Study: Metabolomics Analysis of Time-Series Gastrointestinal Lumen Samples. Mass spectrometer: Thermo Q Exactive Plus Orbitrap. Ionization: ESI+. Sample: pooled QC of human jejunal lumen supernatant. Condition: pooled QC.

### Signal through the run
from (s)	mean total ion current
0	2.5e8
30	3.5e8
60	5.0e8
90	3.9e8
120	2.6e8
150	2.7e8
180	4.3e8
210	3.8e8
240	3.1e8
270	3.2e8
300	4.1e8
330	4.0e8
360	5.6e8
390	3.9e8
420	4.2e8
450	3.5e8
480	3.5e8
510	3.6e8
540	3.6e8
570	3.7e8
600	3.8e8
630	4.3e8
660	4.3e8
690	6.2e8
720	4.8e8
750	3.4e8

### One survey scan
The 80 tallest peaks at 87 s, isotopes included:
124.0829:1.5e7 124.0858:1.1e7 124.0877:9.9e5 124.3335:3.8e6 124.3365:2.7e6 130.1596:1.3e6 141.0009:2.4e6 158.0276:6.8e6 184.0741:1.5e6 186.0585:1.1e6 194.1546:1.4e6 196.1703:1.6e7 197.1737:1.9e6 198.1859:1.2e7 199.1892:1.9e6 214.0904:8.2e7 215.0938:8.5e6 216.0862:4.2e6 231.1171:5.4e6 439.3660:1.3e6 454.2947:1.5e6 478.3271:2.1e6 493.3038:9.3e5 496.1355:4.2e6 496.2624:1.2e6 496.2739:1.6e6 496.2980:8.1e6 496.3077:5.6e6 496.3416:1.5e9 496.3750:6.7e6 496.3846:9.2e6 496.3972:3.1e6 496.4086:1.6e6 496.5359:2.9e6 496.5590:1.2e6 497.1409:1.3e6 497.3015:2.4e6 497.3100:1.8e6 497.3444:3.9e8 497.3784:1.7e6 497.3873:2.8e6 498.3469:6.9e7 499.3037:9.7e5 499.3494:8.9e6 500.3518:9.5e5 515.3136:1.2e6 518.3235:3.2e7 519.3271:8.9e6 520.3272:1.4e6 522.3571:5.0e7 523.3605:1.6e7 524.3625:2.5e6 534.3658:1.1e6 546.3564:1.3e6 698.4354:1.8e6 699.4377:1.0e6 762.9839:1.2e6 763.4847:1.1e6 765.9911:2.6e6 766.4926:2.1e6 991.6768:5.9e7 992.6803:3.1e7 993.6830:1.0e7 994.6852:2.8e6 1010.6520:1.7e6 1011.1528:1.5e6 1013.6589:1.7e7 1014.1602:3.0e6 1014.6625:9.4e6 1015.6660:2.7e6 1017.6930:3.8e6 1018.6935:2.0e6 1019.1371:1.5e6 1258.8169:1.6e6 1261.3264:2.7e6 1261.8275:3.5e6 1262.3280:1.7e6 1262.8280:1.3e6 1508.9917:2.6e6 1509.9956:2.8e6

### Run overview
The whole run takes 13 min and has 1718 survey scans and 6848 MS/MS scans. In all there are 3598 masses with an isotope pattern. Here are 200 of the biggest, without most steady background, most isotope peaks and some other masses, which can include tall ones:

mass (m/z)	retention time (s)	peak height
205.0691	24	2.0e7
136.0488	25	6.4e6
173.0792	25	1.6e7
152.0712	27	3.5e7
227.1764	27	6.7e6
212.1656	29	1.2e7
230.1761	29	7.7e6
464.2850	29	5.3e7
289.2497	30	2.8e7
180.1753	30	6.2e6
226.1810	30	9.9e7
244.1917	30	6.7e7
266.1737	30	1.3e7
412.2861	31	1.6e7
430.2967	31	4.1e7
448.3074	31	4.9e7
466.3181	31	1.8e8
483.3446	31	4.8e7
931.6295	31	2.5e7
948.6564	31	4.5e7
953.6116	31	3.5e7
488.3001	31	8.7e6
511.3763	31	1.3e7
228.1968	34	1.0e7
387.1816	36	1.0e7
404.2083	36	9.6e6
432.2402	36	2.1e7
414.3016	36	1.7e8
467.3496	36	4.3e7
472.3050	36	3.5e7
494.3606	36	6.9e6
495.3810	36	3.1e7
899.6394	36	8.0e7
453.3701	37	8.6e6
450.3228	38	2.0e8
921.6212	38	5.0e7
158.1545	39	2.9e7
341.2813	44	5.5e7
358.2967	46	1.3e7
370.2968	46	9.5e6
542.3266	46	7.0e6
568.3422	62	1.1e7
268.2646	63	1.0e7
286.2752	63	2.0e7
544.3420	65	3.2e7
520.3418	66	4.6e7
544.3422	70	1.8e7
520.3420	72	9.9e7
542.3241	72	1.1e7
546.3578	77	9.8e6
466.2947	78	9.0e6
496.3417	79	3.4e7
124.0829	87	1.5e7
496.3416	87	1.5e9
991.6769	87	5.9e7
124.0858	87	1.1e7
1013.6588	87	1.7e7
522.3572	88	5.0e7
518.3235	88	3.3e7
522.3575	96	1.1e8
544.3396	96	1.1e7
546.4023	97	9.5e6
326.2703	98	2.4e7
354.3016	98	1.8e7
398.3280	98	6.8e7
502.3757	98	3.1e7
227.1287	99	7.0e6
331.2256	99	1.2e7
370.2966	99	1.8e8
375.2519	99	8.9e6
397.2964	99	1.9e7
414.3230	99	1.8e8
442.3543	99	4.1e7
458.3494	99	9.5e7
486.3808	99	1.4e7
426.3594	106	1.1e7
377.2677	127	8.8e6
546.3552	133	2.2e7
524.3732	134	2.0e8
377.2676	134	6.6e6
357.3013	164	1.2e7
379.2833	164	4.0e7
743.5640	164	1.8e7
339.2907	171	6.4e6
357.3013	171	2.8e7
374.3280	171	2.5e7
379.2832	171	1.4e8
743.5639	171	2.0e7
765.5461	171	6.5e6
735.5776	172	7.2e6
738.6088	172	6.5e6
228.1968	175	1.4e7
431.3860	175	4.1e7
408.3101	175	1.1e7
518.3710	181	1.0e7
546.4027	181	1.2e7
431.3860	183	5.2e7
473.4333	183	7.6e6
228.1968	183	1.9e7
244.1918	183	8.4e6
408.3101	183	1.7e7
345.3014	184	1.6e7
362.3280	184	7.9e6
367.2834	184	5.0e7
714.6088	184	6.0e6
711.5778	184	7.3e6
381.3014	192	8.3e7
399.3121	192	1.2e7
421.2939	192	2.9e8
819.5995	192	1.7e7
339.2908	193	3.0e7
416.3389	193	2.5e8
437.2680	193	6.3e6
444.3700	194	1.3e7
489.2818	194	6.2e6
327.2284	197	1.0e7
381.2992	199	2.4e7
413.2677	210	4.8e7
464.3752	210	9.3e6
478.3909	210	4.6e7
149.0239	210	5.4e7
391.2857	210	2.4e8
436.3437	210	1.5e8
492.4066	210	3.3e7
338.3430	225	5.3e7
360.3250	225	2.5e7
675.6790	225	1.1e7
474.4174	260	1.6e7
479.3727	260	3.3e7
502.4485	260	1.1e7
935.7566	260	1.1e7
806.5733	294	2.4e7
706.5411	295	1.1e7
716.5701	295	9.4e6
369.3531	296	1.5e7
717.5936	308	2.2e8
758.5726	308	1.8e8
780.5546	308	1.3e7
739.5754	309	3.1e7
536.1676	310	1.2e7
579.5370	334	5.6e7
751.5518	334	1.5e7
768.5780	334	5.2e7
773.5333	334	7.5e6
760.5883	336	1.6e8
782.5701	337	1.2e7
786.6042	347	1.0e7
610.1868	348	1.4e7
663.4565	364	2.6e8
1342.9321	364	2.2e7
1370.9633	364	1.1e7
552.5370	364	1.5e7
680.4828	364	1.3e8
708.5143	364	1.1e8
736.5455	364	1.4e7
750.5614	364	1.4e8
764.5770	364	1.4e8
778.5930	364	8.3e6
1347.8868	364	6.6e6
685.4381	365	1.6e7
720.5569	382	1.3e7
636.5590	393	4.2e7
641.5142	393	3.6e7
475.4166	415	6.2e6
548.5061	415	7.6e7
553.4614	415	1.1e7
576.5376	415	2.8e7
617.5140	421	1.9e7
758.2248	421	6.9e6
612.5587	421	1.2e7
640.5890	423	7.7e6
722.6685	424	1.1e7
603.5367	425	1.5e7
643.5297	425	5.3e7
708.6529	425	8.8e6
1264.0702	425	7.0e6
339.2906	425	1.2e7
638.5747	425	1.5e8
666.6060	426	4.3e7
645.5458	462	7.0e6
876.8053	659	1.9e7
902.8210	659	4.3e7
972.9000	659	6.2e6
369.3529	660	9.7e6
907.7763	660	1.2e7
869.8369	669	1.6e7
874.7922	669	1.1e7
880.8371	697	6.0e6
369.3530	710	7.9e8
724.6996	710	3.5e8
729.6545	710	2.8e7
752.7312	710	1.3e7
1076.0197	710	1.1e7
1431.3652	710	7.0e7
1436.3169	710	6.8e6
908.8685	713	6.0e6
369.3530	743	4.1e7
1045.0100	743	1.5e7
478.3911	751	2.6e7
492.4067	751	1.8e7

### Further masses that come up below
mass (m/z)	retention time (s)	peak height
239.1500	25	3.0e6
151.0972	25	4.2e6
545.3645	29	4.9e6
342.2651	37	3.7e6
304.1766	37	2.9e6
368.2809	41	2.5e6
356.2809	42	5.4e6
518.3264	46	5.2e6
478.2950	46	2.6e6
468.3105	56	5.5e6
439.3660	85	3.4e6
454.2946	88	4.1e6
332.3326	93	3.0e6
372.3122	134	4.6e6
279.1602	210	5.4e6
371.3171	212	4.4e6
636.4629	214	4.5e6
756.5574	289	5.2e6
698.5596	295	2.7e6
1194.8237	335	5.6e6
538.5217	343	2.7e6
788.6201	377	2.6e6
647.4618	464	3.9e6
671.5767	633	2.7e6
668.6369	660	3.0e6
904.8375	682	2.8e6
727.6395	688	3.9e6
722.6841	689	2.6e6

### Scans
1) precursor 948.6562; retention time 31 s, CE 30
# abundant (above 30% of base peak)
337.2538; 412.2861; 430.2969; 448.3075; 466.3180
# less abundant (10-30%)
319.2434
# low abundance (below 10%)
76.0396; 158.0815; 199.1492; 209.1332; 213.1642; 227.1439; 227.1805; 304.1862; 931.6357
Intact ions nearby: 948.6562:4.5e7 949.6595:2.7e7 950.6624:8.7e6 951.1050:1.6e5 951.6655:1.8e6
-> [2M+NH4]+ of C26H43NO6; best candidate, uncertain: glycocholic acid, CC(CCC(=O)NCC(=O)O)C1CCC2C3C(O)CC4CC(O)CCC4(C)C3CC(O)C12C. This ion alone may not settle the call. (p = 0.68).
Peaks: 158.0815 C7H12NO3+; 209.1332 C16H17+; 227.1439 C16H19O+; 319.2434 C24H31+; 337.2538 C24H33O+; 412.2861 C26H38NO3+; 430.2969 C26H40NO4+; 448.3075 C26H42NO5+; 466.3180 C26H44NO6+

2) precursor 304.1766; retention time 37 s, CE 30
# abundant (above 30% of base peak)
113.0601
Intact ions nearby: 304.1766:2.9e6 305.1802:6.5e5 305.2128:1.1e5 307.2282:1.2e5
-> [M+NH4]+ of C14H22O6; best candidate, uncertain: C=C(C)C(=O)OCCOCCOCCOC(=O)C(=C)C. (p = 0.66). Class: Carboxylic acids and derivatives.
Peaks: 113.0601 C6H9O2+
Possible structures for C14H22O6 [M+NH4]+ (probability): C=C(C)C(=O)OCCOCCOCCOC(=O)C(=C)C (66%); not listed (34%)

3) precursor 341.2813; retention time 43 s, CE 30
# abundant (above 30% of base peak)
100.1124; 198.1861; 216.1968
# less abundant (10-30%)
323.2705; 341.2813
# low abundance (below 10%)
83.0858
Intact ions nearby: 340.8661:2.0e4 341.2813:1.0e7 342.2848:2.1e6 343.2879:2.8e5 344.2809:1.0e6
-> Putatively CUDA (internal standard) (C19H36N2O3, [M+H]+): O=C(O)CCCCCCCCCCCN=C(O)NC1CCCCC1 Chain isomers are possible.
Peaks: 83.0858 C6H11+; 100.1124 C6H14N+; 198.1861 C12H24NO+; 216.1968 C12H26NO2+; 323.2705 C19H35N2O2+ (H2O lost); 341.2813 C19H37N2O3+ precursor

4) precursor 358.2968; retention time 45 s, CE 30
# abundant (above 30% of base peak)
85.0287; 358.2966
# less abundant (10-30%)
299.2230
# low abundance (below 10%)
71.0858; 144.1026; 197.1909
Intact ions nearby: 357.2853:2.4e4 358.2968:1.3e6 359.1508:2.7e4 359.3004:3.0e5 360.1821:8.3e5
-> Lipid: CAR 13:0 (C20H39NO4, [M+H]+).
Peaks: 85.0287 C4H5O2+; 197.1909 C13H25O+; 299.2230 C17H31O4+ (C3H9N lost); 358.2966 C20H40NO4+ precursor

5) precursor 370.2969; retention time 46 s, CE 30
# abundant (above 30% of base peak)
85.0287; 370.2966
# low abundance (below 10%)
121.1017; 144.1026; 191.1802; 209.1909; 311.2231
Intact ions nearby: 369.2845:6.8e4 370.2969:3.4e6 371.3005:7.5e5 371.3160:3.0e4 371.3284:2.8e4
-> CAR 14:1, C21H39NO4, [M+H]+; acylcarnitine by its class-specific fragments.
Peaks: 85.0287 C4H5O2+; 311.2231 C18H31O4+ (C3H9N lost); 370.2966 C21H40NO4+ precursor

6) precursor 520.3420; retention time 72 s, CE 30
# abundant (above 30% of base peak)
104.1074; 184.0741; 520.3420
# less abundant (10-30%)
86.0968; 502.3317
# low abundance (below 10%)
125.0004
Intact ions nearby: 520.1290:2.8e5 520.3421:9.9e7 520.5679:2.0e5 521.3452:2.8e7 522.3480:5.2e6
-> lysophosphatidylcholine; LPC 18:2; C26H50NO7P; [M+H]+.
Peaks: 86.0968 C5H12N+; 104.1074 C5H14NO+; 125.0004 C2H6O4P+; 184.0741 C5H15NO4P+; 502.3317 C26H49NO6P+ (H2O lost); 520.3420 C26H51NO7P+ precursor

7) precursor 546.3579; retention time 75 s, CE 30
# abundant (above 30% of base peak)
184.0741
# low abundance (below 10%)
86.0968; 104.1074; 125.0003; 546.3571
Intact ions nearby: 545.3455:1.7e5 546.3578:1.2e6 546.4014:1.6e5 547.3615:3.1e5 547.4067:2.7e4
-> [M+H]+ of LPC 20:3, C28H52NO7P (rule-based lipid annotation).
Peaks: 86.0968 C5H12N+; 125.0003 C2H6O4P+; 184.0741 C5H15NO4P+; 546.3571 C28H53NO7P+ precursor

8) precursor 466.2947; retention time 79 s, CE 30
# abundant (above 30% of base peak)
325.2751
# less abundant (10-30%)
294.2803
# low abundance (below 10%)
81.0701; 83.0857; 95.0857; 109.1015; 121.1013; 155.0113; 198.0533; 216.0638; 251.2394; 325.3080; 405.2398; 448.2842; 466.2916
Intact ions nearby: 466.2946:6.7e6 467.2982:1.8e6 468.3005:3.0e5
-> LPE 17:1, C22H44NO7P, [M+H]+; lysophosphatidylethanolamine by its class-specific fragments.
Peaks: 81.0701 C6H9+; 95.0857 C7H11+; 155.0113 C3H8O5P+; 294.2803 C19H36NO+; 325.2751 C20H37O3+; 448.2842 C22H43NO6P+ (H2O lost); 466.2916 C22H45NO7P+ precursor

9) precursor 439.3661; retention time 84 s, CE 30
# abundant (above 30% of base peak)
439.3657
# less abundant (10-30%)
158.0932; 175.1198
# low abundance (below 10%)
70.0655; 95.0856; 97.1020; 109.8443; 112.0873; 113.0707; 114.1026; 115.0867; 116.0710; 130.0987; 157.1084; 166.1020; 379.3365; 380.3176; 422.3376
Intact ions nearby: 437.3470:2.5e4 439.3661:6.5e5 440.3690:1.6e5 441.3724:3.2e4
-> Tentatively the lipid FA 18:1 amide of arginine (C24H46N4O3, [M+H]+). (p = 0.52).
Peaks: 70.0655 C4H8N+; 95.0856 C7H11+; 112.0873 C5H10N3+; 113.0707 C5H9N2O+; 114.1026 C5H12N3+; 115.0867 C5H11N2O+; 116.0710 C5H10NO2+; 130.0987 C5H12N3O+; 157.1084 C6H13N4O+; 158.0932 C6H12N3O2+; 175.1198 C6H15N4O2+; 380.3176 C23H42NO3+ (CH5N3 lost); 439.3657 C24H47N4O3+ precursor

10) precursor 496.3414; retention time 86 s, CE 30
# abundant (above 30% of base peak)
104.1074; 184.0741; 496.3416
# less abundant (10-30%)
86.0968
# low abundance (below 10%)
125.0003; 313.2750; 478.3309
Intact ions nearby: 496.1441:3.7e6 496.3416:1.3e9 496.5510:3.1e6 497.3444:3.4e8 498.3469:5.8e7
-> Lipid: LPC 16:0 (C24H50NO7P, [M+H]+). The spectrum gives chain length, not branching or attachment site.
Peaks: 86.0968 C5H12N+; 104.1074 C5H14NO+; 125.0003 C2H6O4P+; 184.0741 C5H15NO4P+; 478.3309 C24H49NO6P+ (H2O lost); 496.3416 C24H51NO7P+ precursor

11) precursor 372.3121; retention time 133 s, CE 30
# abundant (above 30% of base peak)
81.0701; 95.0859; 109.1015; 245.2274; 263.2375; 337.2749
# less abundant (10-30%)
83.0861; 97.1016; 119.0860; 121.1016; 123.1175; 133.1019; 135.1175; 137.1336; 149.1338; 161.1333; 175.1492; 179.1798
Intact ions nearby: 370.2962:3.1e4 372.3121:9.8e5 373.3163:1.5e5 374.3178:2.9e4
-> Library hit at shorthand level: MG 18:2 | C21H38O4 | [M+NH4]+.
Peaks: 81.0701 C6H9+; 83.0861 C6H11+; 95.0859 C7H11+; 97.1016 C7H13+; 109.1015 C8H13+; 119.0860 C9H11+; 121.1016 C9H13+; 123.1175 C9H15+; 133.1019 C10H13+; 135.1175 C10H15+; 137.1336 C10H17+; 149.1338 C11H17+; 161.1333 C12H17+; 175.1492 C13H19+; 179.1798 C13H23+; 245.2274 C18H29+; 263.2375 C18H31O+; 337.2749 C21H37O3+ (H2O + NH3 lost)

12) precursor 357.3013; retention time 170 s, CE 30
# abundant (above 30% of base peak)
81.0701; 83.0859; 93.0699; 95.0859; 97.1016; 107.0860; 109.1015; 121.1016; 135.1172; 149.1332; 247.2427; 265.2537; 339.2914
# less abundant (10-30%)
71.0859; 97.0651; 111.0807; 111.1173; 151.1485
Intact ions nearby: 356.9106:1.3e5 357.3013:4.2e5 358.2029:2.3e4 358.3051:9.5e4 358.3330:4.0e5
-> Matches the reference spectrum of MG 18:1: C21H40O4, ion [M+H]+.
Peaks: 81.0701 C6H9+; 83.0859 C6H11+; 93.0699 C7H9+; 95.0859 C7H11+; 97.0651 C6H9O+; 97.1016 C7H13+; 107.0860 C8H11+; 109.1015 C8H13+; 111.0807 C7H11O+; 111.1173 C8H15+; 121.1016 C9H13+; 135.1172 C10H15+; 149.1332 C11H17+; 151.1485 C11H19+; 247.2427 C18H31+; 265.2537 C18H33O+ (C3H8O3 lost); 339.2914 C21H39O3+ (H2O lost)

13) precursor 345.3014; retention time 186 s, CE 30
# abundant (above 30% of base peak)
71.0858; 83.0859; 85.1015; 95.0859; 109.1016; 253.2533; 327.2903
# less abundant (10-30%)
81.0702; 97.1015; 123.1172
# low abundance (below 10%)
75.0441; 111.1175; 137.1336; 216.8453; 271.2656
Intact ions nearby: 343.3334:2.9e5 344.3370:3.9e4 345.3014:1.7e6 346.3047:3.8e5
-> Probably MG 17:0, C20H40O4, as [M+H]+. (p = 0.76).
Peaks: 71.0858 C5H11+; 81.0702 C6H9+; 83.0859 C6H11+; 85.1015 C6H13+; 95.0859 C7H11+; 97.1015 C7H13+; 109.1016 C8H13+; 111.1175 C8H15+; 123.1172 C9H15+; 253.2533 C17H33O+ (C3H8O3 lost); 327.2903 C20H39O3+ (H2O lost)

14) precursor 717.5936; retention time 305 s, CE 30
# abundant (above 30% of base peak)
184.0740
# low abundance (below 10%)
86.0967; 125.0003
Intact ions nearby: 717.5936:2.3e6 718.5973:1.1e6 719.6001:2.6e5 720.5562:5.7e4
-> SM 35:1;O2, C40H81N2O6P, [M+H]+; sphingomyelin by its class-specific fragments.
Peaks: 86.0967 C5H12N+; 125.0003 C2H6O4P+; 184.0740 C5H15NO4P+

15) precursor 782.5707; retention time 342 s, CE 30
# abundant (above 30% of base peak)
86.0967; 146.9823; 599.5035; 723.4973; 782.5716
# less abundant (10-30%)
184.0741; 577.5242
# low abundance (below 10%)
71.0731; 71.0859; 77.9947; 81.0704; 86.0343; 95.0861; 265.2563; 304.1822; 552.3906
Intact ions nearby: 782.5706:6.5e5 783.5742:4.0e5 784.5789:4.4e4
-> Probably PC 34:1, C42H82NO8P, as [M+Na]+. (p = 0.78).
Peaks: 86.0967 C5H12N+; 95.0861 C7H11+; 146.9823 C2H5NaO4P+; 577.5242 C40H67NO+•; 599.5035 C37H68NaO4+; 723.4973 C39H73NaO8P+ (C3H9N lost); 782.5716 C42H82NNaO8P+ precursor

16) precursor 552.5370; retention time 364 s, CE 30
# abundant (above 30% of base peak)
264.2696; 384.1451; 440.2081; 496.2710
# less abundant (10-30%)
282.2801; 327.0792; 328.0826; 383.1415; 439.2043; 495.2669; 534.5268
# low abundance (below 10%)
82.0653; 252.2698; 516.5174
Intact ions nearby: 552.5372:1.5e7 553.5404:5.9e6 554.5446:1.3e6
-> Cer 18:1;O2/17:0, C35H69NO3, [M+H]+; ceramide by its class-specific fragments.
Peaks: 252.2698 C17H34N+; 264.2696 C18H34N+; 282.2801 C18H36NO+; 534.5268 C35H68NO2+ (H2O lost)

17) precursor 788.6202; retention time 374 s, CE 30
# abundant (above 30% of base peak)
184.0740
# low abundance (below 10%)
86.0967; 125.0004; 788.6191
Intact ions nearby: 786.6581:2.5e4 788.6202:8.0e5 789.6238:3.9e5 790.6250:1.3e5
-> [M+H]+ of PC 36:1, C44H86NO8P. (p = 0.96).
Peaks: 86.0967 C5H12N+; 125.0004 C2H6O4P+; 184.0740 C5H15NO4P+; 788.6191 C44H87NO8P+ precursor

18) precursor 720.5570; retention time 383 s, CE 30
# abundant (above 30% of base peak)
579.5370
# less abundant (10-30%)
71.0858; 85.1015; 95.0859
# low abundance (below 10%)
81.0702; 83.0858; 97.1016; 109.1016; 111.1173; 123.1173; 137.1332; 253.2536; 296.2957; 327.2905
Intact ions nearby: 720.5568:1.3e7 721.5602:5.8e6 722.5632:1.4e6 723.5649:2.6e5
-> phosphatidylethanolamine; PE 34:0; C39H78NO8P; [M+H]+.
Peaks: 71.0858 C5H11+; 81.0702 C6H9+; 83.0858 C6H11+; 85.1015 C6H13+; 95.0859 C7H11+; 97.1016 C7H13+; 109.1016 C8H13+; 123.1173 C9H15+; 253.2536 C17H33O+; 296.2957 C19H38NO+; 579.5370 C37H71O4+

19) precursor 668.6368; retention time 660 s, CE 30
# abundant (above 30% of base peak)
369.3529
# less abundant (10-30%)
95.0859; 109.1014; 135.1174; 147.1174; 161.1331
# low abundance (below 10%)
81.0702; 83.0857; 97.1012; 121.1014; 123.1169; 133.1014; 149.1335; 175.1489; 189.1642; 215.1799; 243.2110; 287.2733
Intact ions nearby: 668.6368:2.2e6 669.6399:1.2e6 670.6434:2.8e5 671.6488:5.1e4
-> Fragments are those of a cholesteryl ester. Mass fits CE 18:1, C45H78O2, as [M+NH4]+.
Peaks: 81.0702 C6H9+; 83.0857 C6H11+; 95.0859 C7H11+; 97.1012 C7H13+; 109.1014 C8H13+; 121.1014 C9H13+; 123.1169 C9H15+; 133.1014 C10H13+; 135.1174 C10H15+; 147.1174 C11H15+; 149.1335 C11H17+; 161.1331 C12H17+; 175.1489 C13H19+; 189.1642 C14H21+; 215.1799 C16H23+; 243.2110 C18H27+; 369.3529 C27H45+

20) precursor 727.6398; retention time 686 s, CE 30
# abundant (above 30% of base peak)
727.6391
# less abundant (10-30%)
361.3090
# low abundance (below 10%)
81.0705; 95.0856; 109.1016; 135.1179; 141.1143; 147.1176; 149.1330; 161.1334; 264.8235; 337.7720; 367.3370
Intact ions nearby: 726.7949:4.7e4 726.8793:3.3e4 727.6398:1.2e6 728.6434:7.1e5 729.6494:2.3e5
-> Likely SE 27:2/22:1, CCCCCCCCC=CCCCCCCCCCCCC(=O)OC1CCC2(C)C(=CCC3C2CCC2(C)C(C(C)CCC=C(C)C)CCC32)C1 or a close isomer (C49H84O2, [M+Na]+). (p = 0.77).
Peaks: 81.0705 C6H9+; 95.0856 C7H11+; 109.1016 C8H13+; 135.1179 C10H15+; 147.1176 C11H15+; 149.1330 C11H17+; 161.1334 C12H17+; 361.3090 C22H42NaO2+; 367.3370 C27H43+; 727.6391 C49H84NaO2+ precursor

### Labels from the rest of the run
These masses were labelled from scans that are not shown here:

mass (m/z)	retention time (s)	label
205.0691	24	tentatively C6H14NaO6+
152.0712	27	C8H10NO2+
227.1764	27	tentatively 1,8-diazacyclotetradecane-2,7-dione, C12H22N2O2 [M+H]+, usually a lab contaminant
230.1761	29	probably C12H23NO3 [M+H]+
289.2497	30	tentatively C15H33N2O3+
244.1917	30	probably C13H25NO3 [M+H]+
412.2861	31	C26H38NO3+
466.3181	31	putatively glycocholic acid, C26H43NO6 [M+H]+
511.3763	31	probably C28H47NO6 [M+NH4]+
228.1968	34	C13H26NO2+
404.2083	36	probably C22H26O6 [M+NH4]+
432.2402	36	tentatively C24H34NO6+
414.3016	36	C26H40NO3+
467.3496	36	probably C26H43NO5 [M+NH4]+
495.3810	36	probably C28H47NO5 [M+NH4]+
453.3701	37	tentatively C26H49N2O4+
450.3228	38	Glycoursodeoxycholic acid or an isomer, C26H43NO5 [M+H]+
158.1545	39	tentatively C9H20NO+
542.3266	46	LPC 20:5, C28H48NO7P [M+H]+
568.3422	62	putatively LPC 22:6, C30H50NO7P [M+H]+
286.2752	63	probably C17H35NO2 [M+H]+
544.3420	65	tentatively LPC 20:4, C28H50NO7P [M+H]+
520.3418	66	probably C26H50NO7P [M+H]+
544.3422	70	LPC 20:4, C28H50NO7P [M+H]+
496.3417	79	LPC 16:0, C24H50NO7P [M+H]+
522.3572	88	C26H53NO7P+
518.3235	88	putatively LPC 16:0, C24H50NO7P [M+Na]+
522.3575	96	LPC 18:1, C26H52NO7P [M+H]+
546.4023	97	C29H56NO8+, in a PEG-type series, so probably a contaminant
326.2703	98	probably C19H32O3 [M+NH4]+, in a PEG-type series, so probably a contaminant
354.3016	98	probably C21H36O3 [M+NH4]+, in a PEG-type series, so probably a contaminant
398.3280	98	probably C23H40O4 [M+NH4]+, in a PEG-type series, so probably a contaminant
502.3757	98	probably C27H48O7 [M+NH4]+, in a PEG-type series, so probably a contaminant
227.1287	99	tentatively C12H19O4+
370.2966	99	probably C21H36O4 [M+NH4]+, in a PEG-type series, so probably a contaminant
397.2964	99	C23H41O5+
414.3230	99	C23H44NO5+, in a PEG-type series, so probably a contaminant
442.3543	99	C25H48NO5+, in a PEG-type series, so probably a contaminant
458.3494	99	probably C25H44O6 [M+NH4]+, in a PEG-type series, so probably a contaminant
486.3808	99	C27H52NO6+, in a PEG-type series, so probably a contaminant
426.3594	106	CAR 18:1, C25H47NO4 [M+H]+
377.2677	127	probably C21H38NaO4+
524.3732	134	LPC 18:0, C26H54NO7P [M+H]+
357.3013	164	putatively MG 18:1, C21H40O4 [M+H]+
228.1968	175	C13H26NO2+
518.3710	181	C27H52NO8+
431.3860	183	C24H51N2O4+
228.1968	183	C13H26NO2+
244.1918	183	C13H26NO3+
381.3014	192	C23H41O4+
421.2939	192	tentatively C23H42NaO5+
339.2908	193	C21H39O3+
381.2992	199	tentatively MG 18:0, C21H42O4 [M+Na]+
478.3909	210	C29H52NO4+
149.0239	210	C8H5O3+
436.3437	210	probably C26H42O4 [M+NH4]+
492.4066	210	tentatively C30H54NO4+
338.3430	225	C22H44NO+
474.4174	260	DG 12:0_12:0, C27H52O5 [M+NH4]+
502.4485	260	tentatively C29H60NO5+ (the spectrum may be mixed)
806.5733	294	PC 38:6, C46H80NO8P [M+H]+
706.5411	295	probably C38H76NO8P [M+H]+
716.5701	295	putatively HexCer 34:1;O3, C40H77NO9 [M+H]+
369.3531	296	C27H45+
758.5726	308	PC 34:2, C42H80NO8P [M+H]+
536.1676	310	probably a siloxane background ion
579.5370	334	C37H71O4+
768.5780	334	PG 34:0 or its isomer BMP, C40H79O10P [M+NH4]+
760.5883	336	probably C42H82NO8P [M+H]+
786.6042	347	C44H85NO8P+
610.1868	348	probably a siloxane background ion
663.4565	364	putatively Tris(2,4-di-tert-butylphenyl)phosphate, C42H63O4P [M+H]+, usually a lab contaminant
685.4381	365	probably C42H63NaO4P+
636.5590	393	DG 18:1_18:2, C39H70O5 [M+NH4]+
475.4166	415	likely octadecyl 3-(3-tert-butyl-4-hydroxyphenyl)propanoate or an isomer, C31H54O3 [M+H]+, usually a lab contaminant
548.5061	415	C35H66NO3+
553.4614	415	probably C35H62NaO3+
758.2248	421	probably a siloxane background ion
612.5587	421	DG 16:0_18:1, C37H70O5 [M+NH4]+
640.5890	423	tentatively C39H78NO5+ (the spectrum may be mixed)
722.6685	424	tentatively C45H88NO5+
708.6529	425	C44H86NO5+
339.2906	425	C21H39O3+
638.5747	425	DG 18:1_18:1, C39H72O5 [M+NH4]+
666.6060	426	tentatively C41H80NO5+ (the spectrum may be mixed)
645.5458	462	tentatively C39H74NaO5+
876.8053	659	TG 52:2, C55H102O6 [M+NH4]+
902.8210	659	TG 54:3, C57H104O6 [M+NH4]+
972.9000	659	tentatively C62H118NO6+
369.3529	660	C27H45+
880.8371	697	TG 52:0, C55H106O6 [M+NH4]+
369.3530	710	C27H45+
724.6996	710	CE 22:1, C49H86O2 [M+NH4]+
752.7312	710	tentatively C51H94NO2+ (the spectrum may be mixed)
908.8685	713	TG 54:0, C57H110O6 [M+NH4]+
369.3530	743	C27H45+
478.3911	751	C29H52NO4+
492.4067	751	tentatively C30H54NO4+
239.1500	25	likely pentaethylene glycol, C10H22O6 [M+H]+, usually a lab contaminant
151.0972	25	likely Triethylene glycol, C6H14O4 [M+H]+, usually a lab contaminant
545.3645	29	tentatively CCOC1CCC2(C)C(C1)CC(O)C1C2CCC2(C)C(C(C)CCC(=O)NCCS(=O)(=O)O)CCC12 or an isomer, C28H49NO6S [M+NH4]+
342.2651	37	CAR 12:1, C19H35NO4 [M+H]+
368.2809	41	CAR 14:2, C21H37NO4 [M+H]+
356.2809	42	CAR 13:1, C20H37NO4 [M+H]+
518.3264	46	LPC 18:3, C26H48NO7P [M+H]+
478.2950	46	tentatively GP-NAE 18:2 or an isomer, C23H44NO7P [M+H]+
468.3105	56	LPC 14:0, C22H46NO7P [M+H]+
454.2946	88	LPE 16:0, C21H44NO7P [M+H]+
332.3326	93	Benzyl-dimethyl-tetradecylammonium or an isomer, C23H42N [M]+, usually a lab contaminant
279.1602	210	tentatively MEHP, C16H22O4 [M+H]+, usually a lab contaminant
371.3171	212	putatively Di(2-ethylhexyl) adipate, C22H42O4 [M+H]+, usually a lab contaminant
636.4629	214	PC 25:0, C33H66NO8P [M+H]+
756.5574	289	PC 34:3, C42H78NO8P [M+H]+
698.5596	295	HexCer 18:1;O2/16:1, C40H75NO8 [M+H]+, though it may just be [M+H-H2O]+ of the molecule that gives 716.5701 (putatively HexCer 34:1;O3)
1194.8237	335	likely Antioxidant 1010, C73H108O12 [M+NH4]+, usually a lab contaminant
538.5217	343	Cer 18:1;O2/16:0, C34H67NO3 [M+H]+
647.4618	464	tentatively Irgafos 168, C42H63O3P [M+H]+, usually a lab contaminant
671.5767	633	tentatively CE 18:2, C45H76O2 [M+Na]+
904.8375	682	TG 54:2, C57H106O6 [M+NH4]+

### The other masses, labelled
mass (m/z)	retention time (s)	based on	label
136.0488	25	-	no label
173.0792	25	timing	probably [M+Na]+ of the molecule that gives 151.0972 (likely Triethylene glycol), usually a lab contaminant
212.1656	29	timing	probably [M+H-H2O]+ of the molecule that gives 230.1761 (C12H23NO3)
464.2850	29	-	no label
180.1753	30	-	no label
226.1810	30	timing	probably [M+H-H2O]+ of the molecule that gives 244.1917 (C13H25NO3)
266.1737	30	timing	probably [M+Na]+ of the molecule that gives 244.1917 (C13H25NO3)
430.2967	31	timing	probably [M+H-2H2O]+ of the molecule that gives 466.3181 (putatively glycocholic acid)
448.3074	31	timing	probably [M+H-H2O]+ of the molecule that gives 466.3181 (putatively glycocholic acid)
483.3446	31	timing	probably [M+NH4]+ of the molecule that gives 466.3181 (putatively glycocholic acid)
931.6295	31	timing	probably [2M+H]+ of the molecule that gives 466.3181 (putatively glycocholic acid)
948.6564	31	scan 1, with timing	probably [2M+NH4]+ of the molecule that gives 466.3181 (putatively glycocholic acid)
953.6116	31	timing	probably [2M+Na]+ of the molecule that gives 466.3181 (putatively glycocholic acid)
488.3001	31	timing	probably [M+Na]+ of the molecule that gives 466.3181 (putatively glycocholic acid)
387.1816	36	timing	probably [M+H]+ of the molecule that gives 404.2083 (C22H26O6)
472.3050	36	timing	probably [M+Na]+ of the molecule that gives 467.3496 (C26H43NO5)
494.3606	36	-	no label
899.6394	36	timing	probably [2M+H]+ of the molecule that gives 467.3496 (C26H43NO5)
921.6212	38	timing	probably [2M+Na]+ of the molecule that gives 450.3228 (Glycoursodeoxycholic acid or an isomer)
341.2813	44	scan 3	putatively CUDA (internal standard) or an isomer, C19H36N2O3 [M+H]+, often an added standard
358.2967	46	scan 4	CAR 13:0, C20H39NO4 [M+H]+
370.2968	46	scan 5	CAR 14:1, C21H39NO4 [M+H]+
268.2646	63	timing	probably [M+H-H2O]+ of the molecule that gives 286.2752 (C17H35NO2)
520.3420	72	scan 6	LPC 18:2, C26H50NO7P [M+H]+
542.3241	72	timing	probably [M+Na]+ of the molecule that gives 520.3420 (LPC 18:2)
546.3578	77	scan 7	LPC 20:3, C28H52NO7P [M+H]+
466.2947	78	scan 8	LPE 17:1, C22H44NO7P [M+H]+
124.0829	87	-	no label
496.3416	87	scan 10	LPC 16:0, C24H50NO7P [M+H]+
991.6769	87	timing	probably [2M+H]+ of the molecule that gives 496.3416 (LPC 16:0)
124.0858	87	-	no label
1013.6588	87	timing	probably [2M+Na]+ of the molecule that gives 496.3416 (LPC 16:0)
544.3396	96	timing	probably [M+Na]+ of the molecule that gives 522.3575 (LPC 18:1)
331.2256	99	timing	probably [M+Na]+ of the molecule that gives 326.2703 (C19H32O3), in a PEG-type series, so probably a contaminant
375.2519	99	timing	probably [M+Na]+ of the molecule that gives 370.2966 (C21H36O4), in a PEG-type series, so probably a contaminant
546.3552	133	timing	probably [M+Na]+ of the molecule that gives 524.3732 (LPC 18:0)
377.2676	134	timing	probably [M+Na]+ of the molecule that gives 372.3122 (putatively MG 18:2)
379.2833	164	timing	probably [M+Na]+ of the molecule that gives 357.3013 (putatively MG 18:1)
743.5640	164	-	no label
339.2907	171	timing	probably [M+H-H2O]+ of the molecule that gives 357.3013 (putatively MG 18:1)
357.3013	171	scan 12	putatively MG 18:1, C21H40O4 [M+H]+
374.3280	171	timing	probably [M+NH4]+ of the molecule that gives 357.3013 (putatively MG 18:1)
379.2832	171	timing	probably [M+Na]+ of the molecule that gives 357.3013 (putatively MG 18:1)
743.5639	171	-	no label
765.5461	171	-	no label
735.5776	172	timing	probably [2M+Na]+ of the molecule that gives 357.3013 (putatively MG 18:1)
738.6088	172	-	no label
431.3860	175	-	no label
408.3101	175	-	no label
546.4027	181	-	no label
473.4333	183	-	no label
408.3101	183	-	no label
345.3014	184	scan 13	likely MG 17:0, C20H40O4 [M+H]+
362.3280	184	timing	probably [M+NH4]+ of the molecule that gives 345.3014 (likely MG 17:0)
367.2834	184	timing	probably [M+Na]+ of the molecule that gives 345.3014 (likely MG 17:0)
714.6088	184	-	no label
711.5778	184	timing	probably [2M+Na]+ of the molecule that gives 345.3014 (likely MG 17:0)
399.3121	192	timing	probably [M+H]+ of the molecule that gives 421.2939 (tentatively C23H42O5)
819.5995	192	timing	probably [2M+Na]+ of the molecule that gives 421.2939 (tentatively C23H42O5)
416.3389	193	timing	probably [M+NH4]+ of the molecule that gives 421.2939 (tentatively C23H42O5)
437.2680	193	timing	probably [M+K]+ of the molecule that gives 421.2939 (tentatively C23H42O5)
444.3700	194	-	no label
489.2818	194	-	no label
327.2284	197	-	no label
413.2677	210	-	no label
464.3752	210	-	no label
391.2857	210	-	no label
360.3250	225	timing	probably [M+Na]+ of the molecule that gives 338.3430 (C22H43NO)
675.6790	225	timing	probably [2M+H]+ of the molecule that gives 338.3430 (C22H43NO)
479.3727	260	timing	probably [M+Na]+ of the molecule that gives 474.4174 (DG 12:0_12:0)
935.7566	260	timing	probably [2M+Na]+ of the molecule that gives 474.4174 (DG 12:0_12:0)
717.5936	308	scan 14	SM 35:1;O2, C40H81N2O6P [M+H]+
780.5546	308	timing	probably [M+Na]+ of the molecule that gives 758.5726 (PC 34:2)
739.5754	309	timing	probably [M+Na]+ of the molecule that gives 717.5936 (SM 35:1;O2)
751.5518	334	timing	probably [M+H]+ of the molecule that gives 768.5780 (PG 34:0 or its isomer BMP)
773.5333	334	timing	probably [M+Na]+ of the molecule that gives 768.5780 (PG 34:0 or its isomer BMP)
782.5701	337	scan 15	likely PC 34:1, C42H82NO8P [M+Na]+
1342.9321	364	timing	probably [2M+NH4]+ of the molecule that gives 663.4565 (putatively Tris(2,4-di-tert-butylphenyl)phosphate), usually a lab contaminant
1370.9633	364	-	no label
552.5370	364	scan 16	Cer 18:1;O2/17:0, C35H69NO3 [M+H]+
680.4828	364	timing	probably [M+NH4]+ of the molecule that gives 663.4565 (putatively Tris(2,4-di-tert-butylphenyl)phosphate), usually a lab contaminant
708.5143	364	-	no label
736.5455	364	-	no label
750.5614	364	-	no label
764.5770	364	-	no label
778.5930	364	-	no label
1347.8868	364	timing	probably [2M+Na]+ of the molecule that gives 663.4565 (putatively Tris(2,4-di-tert-butylphenyl)phosphate), usually a lab contaminant
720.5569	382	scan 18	PE 34:0, C39H78NO8P [M+H]+
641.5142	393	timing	probably [M+Na]+ of the molecule that gives 636.5590 (DG 18:1_18:2)
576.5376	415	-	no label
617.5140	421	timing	probably [M+Na]+ of the molecule that gives 612.5587 (DG 16:0_18:1)
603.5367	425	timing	probably [M+H-H2O]+ of the molecule that gives 638.5747 (DG 18:1_18:1)
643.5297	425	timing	probably [M+Na]+ of the molecule that gives 638.5747 (DG 18:1_18:1)
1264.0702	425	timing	probably [2M+Na]+ of the molecule that gives 638.5747 (DG 18:1_18:1)
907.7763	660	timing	probably [M+Na]+ of the molecule that gives 902.8210 (TG 54:3)
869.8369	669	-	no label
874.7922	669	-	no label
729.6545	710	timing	probably [M+Na]+ of the molecule that gives 724.6996 (CE 22:1)
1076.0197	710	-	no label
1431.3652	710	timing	probably [2M+NH4]+ of the molecule that gives 724.6996 (CE 22:1)
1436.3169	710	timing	probably [2M+Na]+ of the molecule that gives 724.6996 (CE 22:1)
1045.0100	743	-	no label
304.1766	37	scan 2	tentatively C=C(C)C(=O)OCCOCCOCCOC(=O)C(=C)C, C14H22O6 [M+NH4]+, usually a lab contaminant
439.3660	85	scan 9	tentatively FA 18:1 amide of arginine, C24H46N4O3 [M+H]+
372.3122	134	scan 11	putatively MG 18:2, C21H38O4 [M+NH4]+
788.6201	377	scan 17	PC 36:1, C44H86NO8P [M+H]+
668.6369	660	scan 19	CE 18:1, C45H78O2 [M+NH4]+
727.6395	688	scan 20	likely SE 27:2/22:1 or an isomer, C49H84O2 [M+Na]+
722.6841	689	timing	probably [M+NH4]+ of the molecule that gives 727.6395 (likely SE 27:2/22:1 or an isomer)

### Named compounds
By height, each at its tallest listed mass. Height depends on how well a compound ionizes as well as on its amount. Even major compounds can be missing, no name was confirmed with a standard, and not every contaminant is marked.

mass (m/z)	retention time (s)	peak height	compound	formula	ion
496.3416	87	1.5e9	LPC 16:0	C24H50NO7P	[M+H]+
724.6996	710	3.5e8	CE 22:1	C49H86O2	[M+NH4]+
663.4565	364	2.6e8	putatively Tris(2,4-di-tert-butylphenyl)phosphate, usually a lab contaminant	C42H63O4P	[M+H]+
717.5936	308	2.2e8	SM 35:1;O2	C40H81N2O6P	[M+H]+
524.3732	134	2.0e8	LPC 18:0	C26H54NO7P	[M+H]+
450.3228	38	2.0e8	Glycoursodeoxycholic acid or an isomer	C26H43NO5	[M+H]+
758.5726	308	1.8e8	PC 34:2	C42H80NO8P	[M+H]+
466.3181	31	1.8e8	putatively glycocholic acid	C26H43NO6	[M+H]+
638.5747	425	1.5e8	DG 18:1_18:1	C39H72O5	[M+NH4]+
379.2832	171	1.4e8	putatively MG 18:1	C21H40O4	probably [M+Na]+
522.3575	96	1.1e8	LPC 18:1	C26H52NO7P	[M+H]+
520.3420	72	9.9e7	LPC 18:2	C26H50NO7P	[M+H]+
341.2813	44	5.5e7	putatively CUDA (internal standard) or an isomer, often an added standard	C19H36N2O3	[M+H]+
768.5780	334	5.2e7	PG 34:0 or its isomer BMP	C40H79O10P	[M+NH4]+
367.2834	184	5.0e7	likely MG 17:0	C20H40O4	probably [M+Na]+
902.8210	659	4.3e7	TG 54:3	C57H104O6	[M+NH4]+
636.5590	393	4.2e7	DG 18:1_18:2	C39H70O5	[M+NH4]+
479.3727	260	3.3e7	DG 12:0_12:0	C27H52O5	probably [M+Na]+
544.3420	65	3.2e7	tentatively LPC 20:4	C28H50NO7P	[M+H]+
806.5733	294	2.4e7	PC 38:6	C46H80NO8P	[M+H]+
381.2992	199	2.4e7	tentatively MG 18:0	C21H42O4	[M+Na]+
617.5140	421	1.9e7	DG 16:0_18:1	C37H70O5	probably [M+Na]+
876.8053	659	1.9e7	TG 52:2	C55H102O6	[M+NH4]+
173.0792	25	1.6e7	likely Triethylene glycol, usually a lab contaminant	C6H14O4	probably [M+Na]+
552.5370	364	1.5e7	Cer 18:1;O2/17:0	C35H69NO3	[M+H]+
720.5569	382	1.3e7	PE 34:0	C39H78NO8P	[M+H]+
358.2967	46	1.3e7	CAR 13:0	C20H39NO4	[M+H]+
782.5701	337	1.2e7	likely PC 34:1	C42H82NO8P	[M+Na]+
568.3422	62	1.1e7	putatively LPC 22:6	C30H50NO7P	[M+H]+
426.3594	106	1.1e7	CAR 18:1	C25H47NO4	[M+H]+
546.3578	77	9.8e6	LPC 20:3	C28H52NO7P	[M+H]+
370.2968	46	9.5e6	CAR 14:1	C21H39NO4	[M+H]+
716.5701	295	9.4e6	putatively HexCer 34:1;O3	C40H77NO9	[M+H]+
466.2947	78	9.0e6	LPE 17:1	C22H44NO7P	[M+H]+
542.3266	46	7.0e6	LPC 20:5	C28H48NO7P	[M+H]+
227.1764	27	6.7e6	tentatively 1,8-diazacyclotetradecane-2,7-dione, usually a lab contaminant	C12H22N2O2	[M+H]+
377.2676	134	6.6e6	putatively MG 18:2	C21H38O4	probably [M+Na]+
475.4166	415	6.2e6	likely octadecyl 3-(3-tert-butyl-4-hydroxyphenyl)propanoate or an isomer, usually a lab contaminant	C31H54O3	[M+H]+
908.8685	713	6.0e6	TG 54:0	C57H110O6	[M+NH4]+
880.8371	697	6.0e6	TG 52:0	C55H106O6	[M+NH4]+
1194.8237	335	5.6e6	likely Antioxidant 1010, usually a lab contaminant	C73H108O12	[M+NH4]+
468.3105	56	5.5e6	LPC 14:0	C22H46NO7P	[M+H]+
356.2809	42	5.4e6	CAR 13:1	C20H37NO4	[M+H]+
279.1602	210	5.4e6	tentatively MEHP, usually a lab contaminant	C16H22O4	[M+H]+
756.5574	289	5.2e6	PC 34:3	C42H78NO8P	[M+H]+
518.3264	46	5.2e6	LPC 18:3	C26H48NO7P	[M+H]+
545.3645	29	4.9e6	tentatively CCOC1CCC2(C)C(C1)CC(O)C1C2CCC2(C)C(C(C)CCC(=O)NCCS(=O)(=O)O)CCC12 or an isomer	C28H49NO6S	[M+NH4]+
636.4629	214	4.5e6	PC 25:0	C33H66NO8P	[M+H]+
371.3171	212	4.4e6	putatively Di(2-ethylhexyl) adipate, usually a lab contaminant	C22H42O4	[M+H]+
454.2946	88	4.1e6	LPE 16:0	C21H44NO7P	[M+H]+
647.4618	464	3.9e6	tentatively Irgafos 168, usually a lab contaminant	C42H63O3P	[M+H]+
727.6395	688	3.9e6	likely SE 27:2/22:1 or an isomer	C49H84O2	[M+Na]+
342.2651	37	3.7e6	CAR 12:1	C19H35NO4	[M+H]+
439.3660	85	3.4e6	tentatively FA 18:1 amide of arginine	C24H46N4O3	[M+H]+
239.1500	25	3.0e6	likely pentaethylene glycol, usually a lab contaminant	C10H22O6	[M+H]+
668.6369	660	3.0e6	CE 18:1	C45H78O2	[M+NH4]+
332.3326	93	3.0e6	Benzyl-dimethyl-tetradecylammonium or an isomer, usually a lab contaminant	C23H42N	[M]+
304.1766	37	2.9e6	tentatively C=C(C)C(=O)OCCOCCOCCOC(=O)C(=C)C, usually a lab contaminant	C14H22O6	[M+NH4]+
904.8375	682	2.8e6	TG 54:2	C57H106O6	[M+NH4]+
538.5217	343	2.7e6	Cer 18:1;O2/16:0	C34H67NO3	[M+H]+
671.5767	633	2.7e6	tentatively CE 18:2	C45H76O2	[M+Na]+
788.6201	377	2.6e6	PC 36:1	C44H86NO8P	[M+H]+
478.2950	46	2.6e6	tentatively GP-NAE 18:2 or an isomer	C23H44NO7P	[M+H]+
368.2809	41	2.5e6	CAR 14:2	C21H37NO4	[M+H]+